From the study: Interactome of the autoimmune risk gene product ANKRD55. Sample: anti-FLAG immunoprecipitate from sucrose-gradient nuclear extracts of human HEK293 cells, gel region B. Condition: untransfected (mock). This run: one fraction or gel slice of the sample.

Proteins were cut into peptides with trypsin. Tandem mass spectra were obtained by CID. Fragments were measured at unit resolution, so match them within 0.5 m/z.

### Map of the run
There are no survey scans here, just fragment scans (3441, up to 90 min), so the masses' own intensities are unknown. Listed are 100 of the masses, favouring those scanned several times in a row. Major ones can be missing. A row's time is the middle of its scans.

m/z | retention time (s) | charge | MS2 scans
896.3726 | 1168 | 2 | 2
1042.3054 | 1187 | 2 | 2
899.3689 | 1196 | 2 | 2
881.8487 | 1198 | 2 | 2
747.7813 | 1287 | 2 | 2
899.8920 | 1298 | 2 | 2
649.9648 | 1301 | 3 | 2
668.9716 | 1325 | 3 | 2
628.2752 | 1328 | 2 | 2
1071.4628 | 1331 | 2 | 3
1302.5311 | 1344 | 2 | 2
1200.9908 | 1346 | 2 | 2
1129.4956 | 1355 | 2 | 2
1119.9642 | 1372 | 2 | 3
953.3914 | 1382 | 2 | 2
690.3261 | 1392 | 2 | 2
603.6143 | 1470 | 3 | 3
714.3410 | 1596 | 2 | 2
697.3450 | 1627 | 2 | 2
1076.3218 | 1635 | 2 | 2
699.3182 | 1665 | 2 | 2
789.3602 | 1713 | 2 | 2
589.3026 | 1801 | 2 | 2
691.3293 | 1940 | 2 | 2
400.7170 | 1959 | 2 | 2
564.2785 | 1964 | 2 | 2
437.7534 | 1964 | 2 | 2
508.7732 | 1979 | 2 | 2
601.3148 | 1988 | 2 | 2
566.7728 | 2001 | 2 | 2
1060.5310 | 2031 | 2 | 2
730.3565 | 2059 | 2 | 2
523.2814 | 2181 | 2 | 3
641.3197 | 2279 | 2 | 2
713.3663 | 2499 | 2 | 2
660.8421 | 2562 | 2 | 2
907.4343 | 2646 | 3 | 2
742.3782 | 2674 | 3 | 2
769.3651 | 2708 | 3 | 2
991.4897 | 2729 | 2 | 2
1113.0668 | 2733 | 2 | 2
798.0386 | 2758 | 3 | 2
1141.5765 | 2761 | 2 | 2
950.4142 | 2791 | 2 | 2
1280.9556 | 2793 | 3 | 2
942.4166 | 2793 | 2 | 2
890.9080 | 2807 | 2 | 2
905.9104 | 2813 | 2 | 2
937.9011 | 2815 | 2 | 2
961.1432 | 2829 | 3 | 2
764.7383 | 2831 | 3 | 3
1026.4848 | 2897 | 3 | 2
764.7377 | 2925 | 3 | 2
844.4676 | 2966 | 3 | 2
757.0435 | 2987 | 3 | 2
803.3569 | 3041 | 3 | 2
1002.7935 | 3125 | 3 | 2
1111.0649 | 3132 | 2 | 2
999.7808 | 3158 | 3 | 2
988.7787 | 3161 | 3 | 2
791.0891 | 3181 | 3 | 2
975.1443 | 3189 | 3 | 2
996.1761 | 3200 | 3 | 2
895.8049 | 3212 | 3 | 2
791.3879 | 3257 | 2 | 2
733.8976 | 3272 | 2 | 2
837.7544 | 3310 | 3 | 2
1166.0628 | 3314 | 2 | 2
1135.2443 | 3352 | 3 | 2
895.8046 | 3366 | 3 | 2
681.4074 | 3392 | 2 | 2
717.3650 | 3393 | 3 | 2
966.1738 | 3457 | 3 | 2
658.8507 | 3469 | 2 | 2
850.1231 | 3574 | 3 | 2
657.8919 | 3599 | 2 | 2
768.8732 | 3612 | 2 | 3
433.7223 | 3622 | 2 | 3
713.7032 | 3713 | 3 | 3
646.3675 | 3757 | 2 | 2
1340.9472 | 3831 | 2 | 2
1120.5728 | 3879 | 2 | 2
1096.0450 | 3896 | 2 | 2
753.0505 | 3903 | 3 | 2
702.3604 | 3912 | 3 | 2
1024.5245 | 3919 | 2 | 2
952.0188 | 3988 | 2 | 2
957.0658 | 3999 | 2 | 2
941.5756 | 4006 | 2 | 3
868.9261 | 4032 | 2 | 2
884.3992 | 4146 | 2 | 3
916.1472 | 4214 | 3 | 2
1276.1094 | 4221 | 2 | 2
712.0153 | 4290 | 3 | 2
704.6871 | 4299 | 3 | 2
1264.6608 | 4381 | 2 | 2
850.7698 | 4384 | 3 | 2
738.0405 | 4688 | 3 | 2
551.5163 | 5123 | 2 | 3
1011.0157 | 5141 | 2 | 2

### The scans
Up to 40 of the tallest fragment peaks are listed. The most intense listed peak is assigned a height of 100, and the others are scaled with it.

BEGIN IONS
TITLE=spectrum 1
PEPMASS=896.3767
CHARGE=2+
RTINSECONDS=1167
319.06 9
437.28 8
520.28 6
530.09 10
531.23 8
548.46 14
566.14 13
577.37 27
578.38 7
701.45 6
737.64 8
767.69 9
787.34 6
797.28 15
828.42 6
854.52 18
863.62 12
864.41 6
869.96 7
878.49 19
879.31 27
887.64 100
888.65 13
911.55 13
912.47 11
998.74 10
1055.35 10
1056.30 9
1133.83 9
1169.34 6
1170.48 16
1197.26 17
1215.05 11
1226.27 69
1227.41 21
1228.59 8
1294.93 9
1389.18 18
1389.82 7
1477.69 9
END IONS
Interpretation: GGSGGSYGGGGSGGGYGGGSGSR
Assignment confidence: 90%
Matched peaks:
- 319.06: y3
- 520.28: y6
- 577.37: y7
- 797.28: y9
- 854.52: y10
- 911.55: y11
- 1055.35: y13
- 1169.34: y15
- 1226.27: y16
- 767.69: y19(2+)
- 566.14: b7
- 1197.26: b16-18
- 887.64: p-18(2+)
- 578.38: y7+i
- 1227.41: y16+i

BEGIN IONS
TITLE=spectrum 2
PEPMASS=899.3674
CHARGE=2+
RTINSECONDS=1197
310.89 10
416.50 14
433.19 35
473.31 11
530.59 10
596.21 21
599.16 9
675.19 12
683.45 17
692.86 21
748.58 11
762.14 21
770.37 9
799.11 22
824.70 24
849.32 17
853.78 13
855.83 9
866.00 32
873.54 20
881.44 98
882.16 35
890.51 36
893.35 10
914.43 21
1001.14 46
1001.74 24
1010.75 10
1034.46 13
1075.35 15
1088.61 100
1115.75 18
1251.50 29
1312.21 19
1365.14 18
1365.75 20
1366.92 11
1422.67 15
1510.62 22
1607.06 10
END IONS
Interpretation: [Carbamidomethyl]-GSSSGGGYSSGSSSYGSGGR
Assignment confidence: 45%
Matched peaks:
- 596.21: y6
- 683.45: y7
- 770.37: y8
- 914.43: y10
- 1001.14: y11
- 1088.61: y12
- 1251.50: y13
- 799.11: y18(2+)
- 433.19: y5 or b5
- 1365.75: y15 or b15
- 1422.67: y16 or b16
- 890.51: p-18(2+)

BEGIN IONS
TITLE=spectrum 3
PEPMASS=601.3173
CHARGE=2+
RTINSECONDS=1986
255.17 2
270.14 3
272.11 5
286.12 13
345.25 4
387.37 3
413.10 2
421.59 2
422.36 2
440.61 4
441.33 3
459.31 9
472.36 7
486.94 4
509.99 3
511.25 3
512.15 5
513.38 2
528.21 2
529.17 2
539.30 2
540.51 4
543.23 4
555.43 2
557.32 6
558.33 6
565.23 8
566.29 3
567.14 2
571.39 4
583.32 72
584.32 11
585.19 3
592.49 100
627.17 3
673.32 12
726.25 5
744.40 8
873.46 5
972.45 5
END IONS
Interpretation: QTVEADVNGLR
Assignment confidence: 90%
Matched peaks:
- 345.25: y3
- 459.31: y4
- 673.32: y6
- 744.40: y7
- 873.46: y8
- 972.45: y9
- 486.94: y9(2+)
- 270.14: y2-18
- 511.25: b5-18
- 512.15: b5-17
- 627.17: b6-17
- 592.49: p-18(2+)

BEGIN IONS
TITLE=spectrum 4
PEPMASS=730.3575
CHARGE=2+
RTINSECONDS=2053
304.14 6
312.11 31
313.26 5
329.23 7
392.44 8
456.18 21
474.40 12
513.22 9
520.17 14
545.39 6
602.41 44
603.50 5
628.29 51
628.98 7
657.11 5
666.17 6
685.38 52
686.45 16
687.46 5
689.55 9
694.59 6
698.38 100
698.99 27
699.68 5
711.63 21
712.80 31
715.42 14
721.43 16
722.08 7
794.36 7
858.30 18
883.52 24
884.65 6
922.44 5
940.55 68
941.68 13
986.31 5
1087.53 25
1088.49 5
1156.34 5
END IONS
Interpretation: M[Oxidation]GPAM[Oxidation]GPALGAGIER
Assignment confidence: 99%
Matched peaks:
- 304.14: y2
- 474.40: y4
- 545.39: y5
- 602.41: y6
- 715.42: y7
- 883.52: y9
- 940.55: y10
- 1087.53: y11
- 628.29: y13(2+)
- 520.17: b5
- 858.30: b9
- 986.31: b11
- 456.18: y4-18
- 698.38: y7-17
- 922.44: y10-18
- 721.43: p-18(2+)
- 603.50: y6+i
- 884.65: y9+i
- 941.68: y10+i
- 1088.49: y11+i

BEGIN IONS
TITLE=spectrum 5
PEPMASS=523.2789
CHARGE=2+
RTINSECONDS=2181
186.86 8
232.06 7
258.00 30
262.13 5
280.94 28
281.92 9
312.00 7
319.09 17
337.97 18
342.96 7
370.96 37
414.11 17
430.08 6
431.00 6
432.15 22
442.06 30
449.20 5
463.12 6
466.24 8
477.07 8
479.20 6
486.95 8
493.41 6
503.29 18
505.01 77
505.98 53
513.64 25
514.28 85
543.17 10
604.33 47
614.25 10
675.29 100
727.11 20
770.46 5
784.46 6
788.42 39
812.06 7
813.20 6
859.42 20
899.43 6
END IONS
Interpretation: DAALATALGDK
Assignment confidence: 99%
Matched peaks:
- 262.13: y2
- 319.09: y3
- 432.15: y4
- 503.29: y5
- 604.33: y6
- 675.29: y7
- 337.97: y7(2+)
- 788.42: y8
- 859.42: y9
- 430.08: y9(2+)
- 466.24: y10(2+)
- 186.86: b2
- 258.00: b3
- 370.96: b4
- 442.06: b5
- 543.17: b6
- 614.25: b7
- 784.46: b9
- 899.43: b10
- 770.46: y8-18
- 414.11: y4-18 or a5
- 514.28: p-18(2+)

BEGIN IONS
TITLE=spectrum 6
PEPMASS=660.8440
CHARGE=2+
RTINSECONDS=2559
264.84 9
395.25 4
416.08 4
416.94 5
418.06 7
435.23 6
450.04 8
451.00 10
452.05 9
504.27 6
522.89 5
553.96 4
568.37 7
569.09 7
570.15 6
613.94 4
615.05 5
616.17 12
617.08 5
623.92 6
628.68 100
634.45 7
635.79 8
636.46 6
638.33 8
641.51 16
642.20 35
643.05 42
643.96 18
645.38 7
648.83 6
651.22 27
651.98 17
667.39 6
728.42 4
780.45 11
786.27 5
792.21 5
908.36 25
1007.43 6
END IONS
Interpretation: ELAVQIYEEAR
Assignment confidence: 90%
Matched peaks:
- 504.27: y4
- 667.39: y5
- 780.45: y6
- 908.36: y7
- 1007.43: y8
- 395.25: b4-18
- 636.46: b6-18

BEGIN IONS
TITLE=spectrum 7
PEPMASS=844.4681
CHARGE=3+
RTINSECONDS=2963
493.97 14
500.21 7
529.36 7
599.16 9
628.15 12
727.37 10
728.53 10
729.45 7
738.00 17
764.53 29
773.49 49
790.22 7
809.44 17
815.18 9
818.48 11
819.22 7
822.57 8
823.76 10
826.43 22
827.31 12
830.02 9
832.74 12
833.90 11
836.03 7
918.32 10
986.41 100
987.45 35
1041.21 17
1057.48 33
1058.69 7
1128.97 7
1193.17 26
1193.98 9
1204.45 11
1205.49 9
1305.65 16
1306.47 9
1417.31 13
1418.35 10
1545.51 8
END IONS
Interpretation: VETGVLKPGM[Oxidation]VVTFAPVNVTTEVK
Assignment confidence: 90%
Matched peaks:
- 790.22: y7
- 986.41: y9
- 493.97: y9(2+)
- 1057.48: y10
- 529.36: y10(2+)
- 1204.45: y11
- 1305.65: y12
- 826.43: y15(2+)
- 599.16: b6
- 727.37: b7
- 738.00: b14(2+)
- 773.49: b15(2+)
- 1193.17: b23(2+)
- 764.53: b15-18(2+)
- 987.45: y9+i
- 1205.49: y11+i
- 1306.47: y12+i

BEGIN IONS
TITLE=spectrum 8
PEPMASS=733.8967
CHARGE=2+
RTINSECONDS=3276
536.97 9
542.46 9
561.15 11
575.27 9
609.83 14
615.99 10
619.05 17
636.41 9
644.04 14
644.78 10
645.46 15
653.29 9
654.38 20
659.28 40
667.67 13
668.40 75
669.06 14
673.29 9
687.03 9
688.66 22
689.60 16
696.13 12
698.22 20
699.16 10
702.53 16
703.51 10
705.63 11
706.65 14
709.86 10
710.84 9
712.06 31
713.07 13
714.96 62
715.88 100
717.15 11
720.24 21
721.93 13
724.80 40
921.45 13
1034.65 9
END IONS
Interpretation: GAVHDVKDVLDSVL
Assignment confidence: 98%
Matched peaks:
- 645.46: y6
- 705.63: y13(2+)
- 921.45: b9
- 1034.65: b10
- 668.40: b13(2+)
- 561.15: b6-18
- 724.80: p-18(2+)

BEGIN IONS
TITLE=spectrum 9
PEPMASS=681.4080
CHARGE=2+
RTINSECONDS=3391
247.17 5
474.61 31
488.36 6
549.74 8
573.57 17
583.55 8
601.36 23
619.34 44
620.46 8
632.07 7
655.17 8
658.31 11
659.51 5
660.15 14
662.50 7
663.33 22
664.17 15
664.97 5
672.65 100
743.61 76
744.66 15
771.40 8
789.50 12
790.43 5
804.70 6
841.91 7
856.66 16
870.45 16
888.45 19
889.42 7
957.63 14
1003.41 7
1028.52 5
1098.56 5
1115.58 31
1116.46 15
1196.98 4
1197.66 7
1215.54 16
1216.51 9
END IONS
Interpretation: VFSATLGLVDIVK
Assignment confidence: 99%
Matched peaks:
- 474.61: y4
- 573.57: y5
- 743.61: y7
- 856.66: y8
- 957.63: y9
- 1028.52: y10
- 1115.58: y11
- 632.07: y12(2+)
- 247.17: b2
- 619.34: b6
- 789.50: b8
- 888.45: b9
- 1003.41: b10
- 1215.54: b12
- 488.36: b5-18
- 601.36: b6-18
- 658.31: b7-18
- 771.40: b8-18
- 870.45: b9-18
- 1197.66: b12-18
- 672.65: p-18(2+)
- 620.46: b6+i
- 744.66: y7+i
- 790.43: b8+i
- 889.42: b9+i
- 1116.46: y11+i
- 1216.51: b12+i

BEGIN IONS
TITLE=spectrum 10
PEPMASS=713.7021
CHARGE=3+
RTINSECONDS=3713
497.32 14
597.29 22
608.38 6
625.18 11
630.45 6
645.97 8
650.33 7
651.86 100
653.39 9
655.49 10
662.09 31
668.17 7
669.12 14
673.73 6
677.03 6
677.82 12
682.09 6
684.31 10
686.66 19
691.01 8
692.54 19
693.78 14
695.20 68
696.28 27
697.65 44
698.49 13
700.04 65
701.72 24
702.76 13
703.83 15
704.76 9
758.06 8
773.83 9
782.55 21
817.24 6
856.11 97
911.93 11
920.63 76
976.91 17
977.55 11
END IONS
Interpretation: ADLEM[Oxidation]QIESLKEELAYLK
Assignment confidence: 99%
Matched peaks:
- 497.32: y8(2+)
- 597.29: y10(2+)
- 662.09: y11(2+)
- 782.55: y13(2+)
- 856.11: y14(2+)
- 920.63: y15(2+)
- 976.91: y16(2+)
- 651.86: y16(3+)
- 817.24: b7
- 758.06: b13-18(2+)

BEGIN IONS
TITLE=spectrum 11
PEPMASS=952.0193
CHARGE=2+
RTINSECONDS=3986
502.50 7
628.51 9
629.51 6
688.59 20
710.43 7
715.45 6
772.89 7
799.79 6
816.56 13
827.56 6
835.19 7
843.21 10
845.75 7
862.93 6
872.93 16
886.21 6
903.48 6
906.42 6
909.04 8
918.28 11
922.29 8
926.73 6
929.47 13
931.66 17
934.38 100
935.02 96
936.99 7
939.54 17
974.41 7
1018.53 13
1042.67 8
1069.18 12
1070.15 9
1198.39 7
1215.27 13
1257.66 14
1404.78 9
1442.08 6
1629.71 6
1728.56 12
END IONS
Interpretation: GTLGGLFSQILQGEDIVR
Assignment confidence: 99%
Matched peaks:
- 502.50: y4
- 688.59: y6
- 929.47: y8
- 1042.67: y9
- 1257.66: y11
- 1404.78: y12
- 872.93: y16(2+)
- 974.41: b10
- 1629.71: b16
- 628.51: b7-18
- 715.45: b8-18
- 816.56: y7 or y15(2+)

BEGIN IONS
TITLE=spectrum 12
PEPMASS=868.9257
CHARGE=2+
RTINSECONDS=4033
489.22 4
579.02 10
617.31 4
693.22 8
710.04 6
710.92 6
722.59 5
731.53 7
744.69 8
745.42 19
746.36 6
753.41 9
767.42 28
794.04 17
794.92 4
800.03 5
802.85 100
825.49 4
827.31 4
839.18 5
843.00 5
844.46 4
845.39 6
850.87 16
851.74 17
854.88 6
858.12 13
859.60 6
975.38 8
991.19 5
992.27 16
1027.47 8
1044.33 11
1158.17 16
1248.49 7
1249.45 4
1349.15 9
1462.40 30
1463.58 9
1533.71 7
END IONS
Interpretation: VCNYVNWIQQTIAAN
Assignment confidence: 99%
Matched peaks:
- 489.22: y5
- 617.31: y6
- 745.42: y7
- 858.12: y8
- 1044.33: y9
- 1158.17: y10
- 579.02: b5
- 693.22: b6
- 992.27: b8
- 1248.49: b10
- 1349.15: b11
- 1462.40: b12
- 1533.71: b13
- 1027.47: y9-17
- 975.38: b8-17
- 746.36: y7+i
- 1249.45: b10+i
- 1463.58: b12+i

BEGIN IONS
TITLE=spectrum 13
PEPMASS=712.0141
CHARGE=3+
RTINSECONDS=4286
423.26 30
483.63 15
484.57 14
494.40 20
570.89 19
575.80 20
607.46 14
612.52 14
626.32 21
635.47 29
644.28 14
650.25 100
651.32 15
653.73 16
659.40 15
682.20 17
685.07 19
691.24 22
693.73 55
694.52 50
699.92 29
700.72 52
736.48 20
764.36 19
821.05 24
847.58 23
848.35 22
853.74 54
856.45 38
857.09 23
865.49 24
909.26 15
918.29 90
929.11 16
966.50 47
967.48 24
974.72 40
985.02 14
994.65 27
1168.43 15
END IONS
Interpretation: ADLEM[Oxidation]QIESLTEELAYLK with a sodium ion in place of a proton (+21.982 Da) (unlocalised)
Assignment confidence: 90%
Matched peaks:
- 423.26: y3
- 494.40: y4
- 607.46: y5
- 736.48: y6
- 865.49: y7
- 966.50: y8
- 659.40: y11(2+)
- 853.74: y14(2+)
- 918.29: y15(2+)
- 974.72: y16(2+)
- 1168.43: b10
- 635.47: b11(2+)
- 699.92: b12(2+)
- 764.36: b13(2+)
- 821.05: b14(2+)
- 856.45: b15(2+)
- 994.65: b17(2+)
- 626.32: b11-18(2+)
- 929.11: b16-18(2+)
- 967.48: y8+i

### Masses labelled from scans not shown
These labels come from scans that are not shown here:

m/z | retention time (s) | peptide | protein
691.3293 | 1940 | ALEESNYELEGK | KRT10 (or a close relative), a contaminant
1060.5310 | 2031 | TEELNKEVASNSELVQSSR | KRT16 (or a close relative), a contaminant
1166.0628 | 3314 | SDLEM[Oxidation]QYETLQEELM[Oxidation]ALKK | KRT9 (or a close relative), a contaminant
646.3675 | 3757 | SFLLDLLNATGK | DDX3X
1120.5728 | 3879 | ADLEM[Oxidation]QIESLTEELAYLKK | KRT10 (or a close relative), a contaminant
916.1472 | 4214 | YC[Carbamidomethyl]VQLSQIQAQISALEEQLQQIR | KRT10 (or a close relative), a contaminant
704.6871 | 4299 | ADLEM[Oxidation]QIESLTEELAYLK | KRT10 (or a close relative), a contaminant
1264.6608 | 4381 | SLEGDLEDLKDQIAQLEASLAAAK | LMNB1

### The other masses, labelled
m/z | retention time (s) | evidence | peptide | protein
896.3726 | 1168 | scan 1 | GGSGGSYGGGGSGGGYGGGSGSR | KRT9 (or a close relative), a contaminant
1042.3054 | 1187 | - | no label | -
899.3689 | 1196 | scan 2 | [Carbamidomethyl]-GSSSGGGYSSGSSSYGSGGR (only a guess) | KRT2 (or a close relative), a contaminant, if the peptide is right
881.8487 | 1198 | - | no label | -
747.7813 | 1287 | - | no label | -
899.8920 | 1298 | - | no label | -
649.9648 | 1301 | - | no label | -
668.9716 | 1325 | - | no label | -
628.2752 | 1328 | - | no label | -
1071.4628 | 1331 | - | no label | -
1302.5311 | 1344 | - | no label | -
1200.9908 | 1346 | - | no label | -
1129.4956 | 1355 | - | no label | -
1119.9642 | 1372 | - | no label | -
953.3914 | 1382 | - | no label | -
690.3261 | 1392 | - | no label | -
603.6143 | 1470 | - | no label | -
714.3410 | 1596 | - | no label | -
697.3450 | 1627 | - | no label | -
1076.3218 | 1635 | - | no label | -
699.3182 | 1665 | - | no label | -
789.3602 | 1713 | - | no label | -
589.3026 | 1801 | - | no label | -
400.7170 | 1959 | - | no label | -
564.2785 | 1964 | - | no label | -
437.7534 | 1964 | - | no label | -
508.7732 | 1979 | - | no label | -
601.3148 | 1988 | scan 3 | QTVEADVNGLR | KRT16 (or a close relative), a contaminant
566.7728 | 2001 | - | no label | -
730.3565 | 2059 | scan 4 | M[Oxidation]GPAM[Oxidation]GPALGAGIER | HNRNPM
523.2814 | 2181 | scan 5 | DAALATALGDK | LMNB1
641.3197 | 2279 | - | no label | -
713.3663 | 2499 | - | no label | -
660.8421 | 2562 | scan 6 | ELAVQIYEEAR | DDX3X (or a close relative)
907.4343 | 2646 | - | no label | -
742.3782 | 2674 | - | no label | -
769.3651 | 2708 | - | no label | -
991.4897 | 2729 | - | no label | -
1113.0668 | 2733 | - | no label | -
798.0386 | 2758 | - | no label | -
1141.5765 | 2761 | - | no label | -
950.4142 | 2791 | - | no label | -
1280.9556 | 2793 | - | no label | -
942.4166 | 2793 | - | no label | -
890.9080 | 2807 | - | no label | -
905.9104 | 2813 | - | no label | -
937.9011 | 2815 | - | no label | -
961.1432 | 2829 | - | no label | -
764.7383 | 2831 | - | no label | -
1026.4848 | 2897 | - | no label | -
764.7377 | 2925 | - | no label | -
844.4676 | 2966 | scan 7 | VETGVLKPGM[Oxidation]VVTFAPVNVTTEVK | EEF1A1 (or a close relative)
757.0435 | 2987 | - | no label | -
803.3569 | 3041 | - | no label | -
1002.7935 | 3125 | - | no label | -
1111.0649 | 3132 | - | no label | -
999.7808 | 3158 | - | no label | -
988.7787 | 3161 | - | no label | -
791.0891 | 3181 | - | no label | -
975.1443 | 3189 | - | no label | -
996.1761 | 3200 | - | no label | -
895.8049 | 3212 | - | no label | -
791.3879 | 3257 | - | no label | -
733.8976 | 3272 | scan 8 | GAVHDVKDVLDSVL | DCD, a contaminant
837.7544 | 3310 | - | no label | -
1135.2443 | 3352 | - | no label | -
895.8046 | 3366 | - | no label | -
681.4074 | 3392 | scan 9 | VFSATLGLVDIVK | PARP1
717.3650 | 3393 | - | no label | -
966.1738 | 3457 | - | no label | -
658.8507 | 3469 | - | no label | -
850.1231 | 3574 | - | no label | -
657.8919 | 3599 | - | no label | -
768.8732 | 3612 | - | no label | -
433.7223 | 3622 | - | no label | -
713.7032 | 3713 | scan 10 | ADLEM[Oxidation]QIESLKEELAYLK | KRT14 (or a close relative), a contaminant
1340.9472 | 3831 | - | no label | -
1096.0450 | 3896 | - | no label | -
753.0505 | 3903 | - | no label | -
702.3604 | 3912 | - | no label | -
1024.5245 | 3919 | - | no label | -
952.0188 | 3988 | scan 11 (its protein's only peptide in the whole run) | GTLGGLFSQILQGEDIVR | API5 (rests on one peptide)
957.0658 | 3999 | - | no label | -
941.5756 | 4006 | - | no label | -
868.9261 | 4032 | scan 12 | VCNYVNWIQQTIAAN | Trypsin (P00761) of Sus scrofa, a contaminant
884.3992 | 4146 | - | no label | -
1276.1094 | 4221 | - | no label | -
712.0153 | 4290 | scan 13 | ADLEM[Oxidation]QIESLTEELAYLK with a sodium ion in place of a proton (+21.982 Da); the site is not settled | KRT10 (or a close relative), a contaminant
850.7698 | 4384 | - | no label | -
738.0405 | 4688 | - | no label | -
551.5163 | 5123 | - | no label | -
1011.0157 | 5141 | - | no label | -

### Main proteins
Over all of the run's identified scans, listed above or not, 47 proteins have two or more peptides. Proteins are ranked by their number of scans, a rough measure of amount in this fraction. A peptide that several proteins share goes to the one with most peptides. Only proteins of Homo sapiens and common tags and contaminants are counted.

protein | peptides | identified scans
Keratin, type I cytoskeletal 10 (KRT10, P13645), a common contaminant | 26 | 47
Keratin, type II cytoskeletal 1 (KRT1, P04264), a common contaminant | 26 | 44
Trypsin (P00761, Sus scrofa), a common contaminant | 12 | 37
Lamin-B1 (LMNB1, P20700) | 25 | 34
Keratin, type I cytoskeletal 9 (KRT9, P35527), a common contaminant | 22 | 33
Keratin, type II cytoskeletal 2 epidermal (KRT2, P35908), a common contaminant | 21 | 26
Keratin, type I cytoskeletal 16 (KRT16, P08779), a common contaminant | 18 | 24
Lamin-B2 (LMNB2, Q03252) | 18 | 18
Keratin, type II cytoskeletal 5 (KRT5, P13647), a common contaminant | 13 | 15
Heterogeneous nuclear ribonucleoprotein M (HNRNPM, P52272) | 10 | 13
Poly [ADP-ribose] polymerase 1 (PARP1, P09874) | 10 | 11
Albumin (ALB, P02768) | 7 | 11
Keratin, type II cytoskeletal 6A (KRT6A, P02538), a common contaminant | 10 | 10
Keratin, type I cytoskeletal 14 (KRT14, P02533), a common contaminant | 9 | 10
Heat shock 70 kDa protein 1A (HSPA1A, P0DMV8) | 9 | 9
Heterogeneous nuclear ribonucleoprotein K (HNRNPK, P61978) | 8 | 9
Actin, cytoplasmic 2 (ACTG1, P63261) (or a close relative) | 7 | 9
Probable ATP-dependent RNA helicase DDX17 (DDX17, Q92841) | 6 | 7
Elongation factor 1-alpha 1 (EEF1A1, P68104) (or a close relative) | 4 | 6
ATP-dependent RNA helicase DDX39A (DDX39A, O00148) (or a close relative) | 5 | 5
Non-POU domain-containing octamer-binding protein (NONO, Q15233) | 4 | 5
Prelamin-A/C (LMNA, P02545) | 4 | 4
ATP-dependent RNA helicase DDX3X (DDX3X, O00571) | 3 | 4
Heterogeneous nuclear ribonucleoprotein Q (SYNCRIP, O60506) | 3 | 3
Desmoplakin (DSP, P15924) | 3 | 3
Heterogeneous nuclear ribonucleoprotein H (HNRNPH1, P31943) (or a close relative) | 3 | 3
Lamina-associated polypeptide 2, isoform alpha (TMPO, P42166) | 3 | 3
Dermcidin (DCD, P81605), a common contaminant | 3 | 3
RuvB-like 2 (RUVBL2, Q9Y230) | 3 | 3
Isoform 2 of Heterogeneous nuclear ribonucleoprotein A/B (HNRNPAB, Q99729-2) (or a close relative) | 2 | 3
Heterogeneous nuclear ribonucleoprotein U (HNRNPU, Q00839) | 2 | 2
RNA-binding protein 14 (RBM14, Q96PK6) | 2 | 2
Tubulin beta-4B chain (TUBB4B, P68371) (or a close relative) | 2 | 2
Junction plakoglobin (JUP, P14923) | 2 | 2
Heat shock cognate 71 kDa protein (HSPA8, P11142) | 2 | 2
Keratin, type II cuticular Hb4 (KRT84, Q9NSB2), a common contaminant | 2 | 2
Serine/arginine-rich splicing factor 6 (SRSF6, Q13247) | 2 | 2
Probable ATP-dependent RNA helicase DDX5 (DDX5, P17844) | 2 | 2
Vimentin (VIM, P08670) | 2 | 2
Desmoglein-1 (DSG1, Q02413), a common contaminant | 2 | 2
RNA-binding motif protein, X chromosome (RBMX, P38159) | 2 | 2
Splicing factor, proline- and glutamine-rich (SFPQ, P23246) | 2 | 2
Keratin, type II cytoskeletal 1b (KRT77, Q7Z794), a common contaminant | 2 | 2
Nuclear RNA export factor 1 (NXF1, Q9UBU9) | 2 | 2
Filaggrin-2 (FLG2, Q5D862), a common contaminant | 2 | 2
Eukaryotic initiation factor 4A-III (EIF4A3, P38919) | 2 | 2
Polypyrimidine tract-binding protein 1 (PTBP1, P26599) | 2 | 2